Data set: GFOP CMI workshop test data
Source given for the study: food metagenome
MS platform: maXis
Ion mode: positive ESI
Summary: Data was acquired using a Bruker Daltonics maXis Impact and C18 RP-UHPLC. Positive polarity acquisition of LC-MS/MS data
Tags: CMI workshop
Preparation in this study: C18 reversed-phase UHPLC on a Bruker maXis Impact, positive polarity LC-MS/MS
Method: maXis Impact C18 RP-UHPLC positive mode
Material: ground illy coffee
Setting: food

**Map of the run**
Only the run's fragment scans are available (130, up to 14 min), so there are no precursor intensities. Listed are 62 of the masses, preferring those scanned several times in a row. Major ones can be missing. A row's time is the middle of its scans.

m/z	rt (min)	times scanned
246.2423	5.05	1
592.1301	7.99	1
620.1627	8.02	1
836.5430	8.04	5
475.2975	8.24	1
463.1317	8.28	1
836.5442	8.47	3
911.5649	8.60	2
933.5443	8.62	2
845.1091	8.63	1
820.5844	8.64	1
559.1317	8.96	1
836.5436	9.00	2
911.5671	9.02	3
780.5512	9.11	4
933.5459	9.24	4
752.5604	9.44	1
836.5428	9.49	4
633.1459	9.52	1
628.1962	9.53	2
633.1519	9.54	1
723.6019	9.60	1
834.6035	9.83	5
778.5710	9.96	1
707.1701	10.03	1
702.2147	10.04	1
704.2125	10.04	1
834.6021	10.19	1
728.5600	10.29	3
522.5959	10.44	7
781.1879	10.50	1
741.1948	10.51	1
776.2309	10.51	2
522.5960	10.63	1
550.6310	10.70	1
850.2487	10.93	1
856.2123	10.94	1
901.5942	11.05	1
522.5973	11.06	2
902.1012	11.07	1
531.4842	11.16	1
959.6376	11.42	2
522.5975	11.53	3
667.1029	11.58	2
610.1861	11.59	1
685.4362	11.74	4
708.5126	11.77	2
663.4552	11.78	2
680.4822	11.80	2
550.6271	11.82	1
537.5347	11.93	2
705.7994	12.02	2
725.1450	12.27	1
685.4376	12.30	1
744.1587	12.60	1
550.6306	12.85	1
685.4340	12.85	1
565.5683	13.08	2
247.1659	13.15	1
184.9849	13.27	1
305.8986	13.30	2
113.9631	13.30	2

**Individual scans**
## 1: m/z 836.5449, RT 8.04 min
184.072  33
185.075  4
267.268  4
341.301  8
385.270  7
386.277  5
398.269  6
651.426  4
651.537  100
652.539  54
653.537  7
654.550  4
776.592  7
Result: [M+H]+ of PS 40:6, C46H78NO10P (rule-based lipid annotation).
Fragment ions: 267.268: C18H35O+; 385.270: C18H42O6P+; 653.537: C39H73O7+

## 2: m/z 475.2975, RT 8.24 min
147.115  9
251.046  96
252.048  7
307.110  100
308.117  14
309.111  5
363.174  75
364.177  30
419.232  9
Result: Likely formula C28H43O4P ([M+H]+, ion C28H44O4P+). (p = 0.90). Likely class: Organic phosphoric acids and derivatives.
Fragment ions: 251.046: C12H12O4P+; 307.110: C16H20O4P+; 308.117: C16H21O4P+•; 363.174: C20H28O4P+; 419.232: C24H36O4P+ (loss of C4H8)

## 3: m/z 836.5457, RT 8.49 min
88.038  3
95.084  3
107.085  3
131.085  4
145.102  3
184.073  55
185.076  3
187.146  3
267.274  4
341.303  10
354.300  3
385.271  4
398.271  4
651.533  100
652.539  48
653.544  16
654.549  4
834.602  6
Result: Lipid: PS 40:6 (C46H78NO10P, [M+H]+). Sum composition; the individual chains are not resolved.
Fragment ions: 131.085: C10H11+; 341.303: C21H41O3+; 385.271: C18H42O6P+

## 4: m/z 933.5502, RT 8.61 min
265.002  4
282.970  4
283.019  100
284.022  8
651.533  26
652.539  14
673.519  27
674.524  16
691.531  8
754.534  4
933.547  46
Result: [M+Na]+ of PI 40:6, C49H83O13P. (p = 0.95).
Fragment ions: 283.019: C6H13NaO9P+; 933.547: precursor

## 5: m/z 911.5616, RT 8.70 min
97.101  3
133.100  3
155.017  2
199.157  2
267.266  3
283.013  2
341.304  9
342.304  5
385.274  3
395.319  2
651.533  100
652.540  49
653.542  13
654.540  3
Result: Elutes with scan 4, and together they fit one molecule, C49H83O13P, as [M+Na]+ there and [M+H]+ here. Tentatively the lipid PI 40:6 (C49H83O13P, [M+H]+). (p = 0.51).
Fragment ions: 341.304: C21H41O3+

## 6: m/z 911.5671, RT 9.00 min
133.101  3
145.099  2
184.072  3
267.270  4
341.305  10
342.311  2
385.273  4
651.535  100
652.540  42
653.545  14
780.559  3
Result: Tentatively the lipid PI 40:6 (C49H83O13P, [M+H]+). (p = 0.51).
Fragment ions: 341.305: C21H41O3+

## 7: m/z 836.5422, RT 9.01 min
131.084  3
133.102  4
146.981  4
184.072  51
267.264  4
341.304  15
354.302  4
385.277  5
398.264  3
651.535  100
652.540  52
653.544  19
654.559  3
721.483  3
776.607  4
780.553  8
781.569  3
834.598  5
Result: Likely formula C46H78NO10P ([M+H]+, ion C46H79NO10P+). (p = 0.96).
Fragment ions: 184.072: C5H15NO4P+; 341.304: C21H41O3+; 354.302: C21H40NO3+; 780.553: C44H79NO8P+ (loss of C2O2)

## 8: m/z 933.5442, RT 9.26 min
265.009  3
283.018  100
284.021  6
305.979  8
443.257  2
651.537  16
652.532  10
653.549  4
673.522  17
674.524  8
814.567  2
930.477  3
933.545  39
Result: [M+Na]+ of PI 40:6, C49H83O13P. (p = 0.95).
Fragment ions: 283.018: C6H13NaO9P+; 933.545: precursor

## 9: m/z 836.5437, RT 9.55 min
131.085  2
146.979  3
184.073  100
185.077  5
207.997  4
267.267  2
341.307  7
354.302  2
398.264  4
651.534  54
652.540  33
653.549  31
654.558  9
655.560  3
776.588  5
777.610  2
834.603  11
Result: Likely formula C46H78NO10P ([M+H]+, ion C46H79NO10P+). (p = 0.97).
Fragment ions: 184.073: C5H15NO4P+; 653.549: C43H73O4+

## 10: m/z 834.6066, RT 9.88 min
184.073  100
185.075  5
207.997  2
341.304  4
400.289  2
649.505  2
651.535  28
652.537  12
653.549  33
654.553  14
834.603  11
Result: [M+H]+ of PC 40:6, C48H84NO8P. (p = 0.94).
Fragment ions: 184.073: C5H15NO4P+; 341.304: C21H41O3+; 834.603: precursor

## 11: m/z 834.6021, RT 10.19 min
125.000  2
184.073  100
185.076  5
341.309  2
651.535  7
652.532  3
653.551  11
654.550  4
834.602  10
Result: Lipid: PC 40:6 (C48H84NO8P, [M+H]+).
Fragment ions: 184.073: C5H15NO4P+; 834.602: precursor

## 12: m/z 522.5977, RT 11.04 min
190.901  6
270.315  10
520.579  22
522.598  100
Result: Likely formula C36H75N ([M+H]+, ion C36H76N+).

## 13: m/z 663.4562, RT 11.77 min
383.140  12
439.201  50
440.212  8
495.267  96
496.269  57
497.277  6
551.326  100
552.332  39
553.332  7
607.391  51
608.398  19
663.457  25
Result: Putatively Tris(2,4-di-tert-butylphenyl)phosphate (C42H63O4P, [M+H]+): CC(C)(C)c1ccc(OP(=O)(Oc2ccc(C(C)(C)C)cc2C(C)(C)C)Oc2ccc(C(C)(C)C)cc2C(C)(C)C)c(C(C)(C)C)c1 Regioisomers cannot be ruled out by MS2.
Fragment ions: 383.140: C22H24O4P+; 439.201: C26H32O4P+; 495.267: C30H40O4P+; 551.326: C34H48O4P+; 607.391: C38H56O4P+ (loss of C4H8); 608.398: C38H57O4P+•; 663.457: precursor

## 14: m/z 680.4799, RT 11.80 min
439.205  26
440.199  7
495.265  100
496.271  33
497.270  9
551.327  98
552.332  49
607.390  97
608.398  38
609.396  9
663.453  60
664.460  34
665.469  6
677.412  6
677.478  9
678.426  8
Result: Elutes with scan 13, and the two masses fit one molecule, C42H63O4P, as [M+H]+ there and [M+NH4]+ here. [M+NH4]+ of C42H63O4P, probably Tris(2,4-di-tert-butylphenyl)phosphate, CC(C)(C)c1ccc(OP(=O)(Oc2ccc(C(C)(C)C)cc2C(C)(C)C)Oc2ccc(C(C)(C)C)cc2C(C)(C)C)c(C(C)(C)C)c1. (p = 0.80). Likely class: Organic phosphoric acids and derivatives.
Fragment ions: 439.205: C26H32O4P+; 440.199: C25H31NO4P+; 495.265: C30H40O4P+; 496.271: C30H41O4P+•; 551.327: C34H48O4P+; 607.390: C38H56O4P+ (loss of C4H11N); 608.398: C38H57O4P+•; 663.453: C42H64O4P+ (loss of NH3); 664.460: C42H65O4P+•
Ranked candidates for C42H63O4P [M+NH4]+: 0.80 Tris(2,4-di-tert-butylphenyl)phosphate, CC(C)(C)c1ccc(OP(=O)(Oc2ccc(C(C)(C)C)cc2C(C)(C)C)Oc2ccc(C(C)(C)C)cc2C(C)(C)C)c(C(C)(C)C)c1; 0.20 none of these

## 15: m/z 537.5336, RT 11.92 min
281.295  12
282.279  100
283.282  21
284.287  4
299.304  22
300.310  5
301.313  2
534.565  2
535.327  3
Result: [M+H]+ of C34H68N2O2; a weak lead is N-[2-(hexadecanoylamino)ethyl]hexadecanamide, CCCCCCCCCCCCCCCC(=O)NCCNC(=O)CCCCCCCCCCCCCCC or something close to it. (p = 0.68). Likely class: Fatty Acyls.
Fragment ions: 281.295: C18H37N2+; 282.279: C18H36NO+; 299.304: C18H39N2O+

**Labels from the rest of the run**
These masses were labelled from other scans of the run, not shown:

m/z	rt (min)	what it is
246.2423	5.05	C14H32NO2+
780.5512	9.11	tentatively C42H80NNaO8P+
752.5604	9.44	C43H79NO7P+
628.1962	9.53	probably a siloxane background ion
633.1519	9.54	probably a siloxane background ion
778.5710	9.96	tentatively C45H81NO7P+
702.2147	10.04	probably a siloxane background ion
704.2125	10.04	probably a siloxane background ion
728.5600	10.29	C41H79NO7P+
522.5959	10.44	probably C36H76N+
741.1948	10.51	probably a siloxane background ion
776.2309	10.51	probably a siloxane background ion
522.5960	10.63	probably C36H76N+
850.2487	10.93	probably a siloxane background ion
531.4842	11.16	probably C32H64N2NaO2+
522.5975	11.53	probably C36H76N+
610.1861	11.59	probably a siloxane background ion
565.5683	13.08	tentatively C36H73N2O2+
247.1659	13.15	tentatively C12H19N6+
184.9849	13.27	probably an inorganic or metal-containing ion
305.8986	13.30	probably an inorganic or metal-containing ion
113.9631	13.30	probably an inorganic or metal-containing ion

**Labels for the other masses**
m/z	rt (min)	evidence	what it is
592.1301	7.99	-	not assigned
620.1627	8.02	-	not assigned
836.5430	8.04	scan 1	PS 40:6, C46H78NO10P [M+H]+
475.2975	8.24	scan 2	probably C28H43O4P [M+H]+
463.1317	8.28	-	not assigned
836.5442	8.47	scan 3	PS 40:6, C46H78NO10P [M+H]+
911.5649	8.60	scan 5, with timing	probably [M+H]+ of the molecule that gives 933.5443 (PI 40:6)
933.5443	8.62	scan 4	PI 40:6, C49H83O13P [M+Na]+
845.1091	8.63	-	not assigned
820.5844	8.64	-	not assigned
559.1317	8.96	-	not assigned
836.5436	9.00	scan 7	probably C46H78NO10P [M+H]+
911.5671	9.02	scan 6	tentatively PI 40:6, C49H83O13P [M+H]+
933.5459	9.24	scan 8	PI 40:6, C49H83O13P [M+Na]+
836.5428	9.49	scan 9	probably C46H78NO10P [M+H]+
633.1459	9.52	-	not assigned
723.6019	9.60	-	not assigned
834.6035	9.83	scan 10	PC 40:6, C48H84NO8P [M+H]+
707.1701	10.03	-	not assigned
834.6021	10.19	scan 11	PC 40:6, C48H84NO8P [M+H]+
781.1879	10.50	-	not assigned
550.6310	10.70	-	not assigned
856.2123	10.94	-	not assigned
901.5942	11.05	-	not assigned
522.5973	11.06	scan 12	probably C36H75N [M+H]+
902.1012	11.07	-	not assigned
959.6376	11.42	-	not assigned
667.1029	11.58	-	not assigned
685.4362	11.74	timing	probably [M+Na]+ of the molecule that gives 663.4552 (putatively Tris(2,4-di-tert-butylphenyl)phosphate), usually a lab contaminant
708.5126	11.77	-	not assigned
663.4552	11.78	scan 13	putatively Tris(2,4-di-tert-butylphenyl)phosphate, C42H63O4P [M+H]+, usually a lab contaminant
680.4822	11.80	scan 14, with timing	probably [M+NH4]+ of the molecule that gives 663.4552 (putatively Tris(2,4-di-tert-butylphenyl)phosphate), usually a lab contaminant
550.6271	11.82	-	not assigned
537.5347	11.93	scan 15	tentatively N-[2-(hexadecanoylamino)ethyl]hexadecanamide or an isomer, C34H68N2O2 [M+H]+, usually a lab contaminant
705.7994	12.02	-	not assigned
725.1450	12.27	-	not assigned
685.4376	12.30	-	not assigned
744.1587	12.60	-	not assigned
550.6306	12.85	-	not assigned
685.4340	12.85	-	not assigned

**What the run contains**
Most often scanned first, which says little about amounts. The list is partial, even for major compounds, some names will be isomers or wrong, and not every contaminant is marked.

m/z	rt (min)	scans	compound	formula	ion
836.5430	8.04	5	PS 40:6	C46H78NO10P	[M+H]+
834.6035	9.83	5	PC 40:6	C48H84NO8P	[M+H]+
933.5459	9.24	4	PI 40:6	C49H83O13P	[M+Na]+
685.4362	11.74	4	putatively Tris(2,4-di-tert-butylphenyl)phosphate, usually a lab contaminant	C42H63O4P	probably [M+Na]+
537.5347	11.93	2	tentatively N-[2-(hexadecanoylamino)ethyl]hexadecanamide or an isomer, usually a lab contaminant	C34H68N2O2	[M+H]+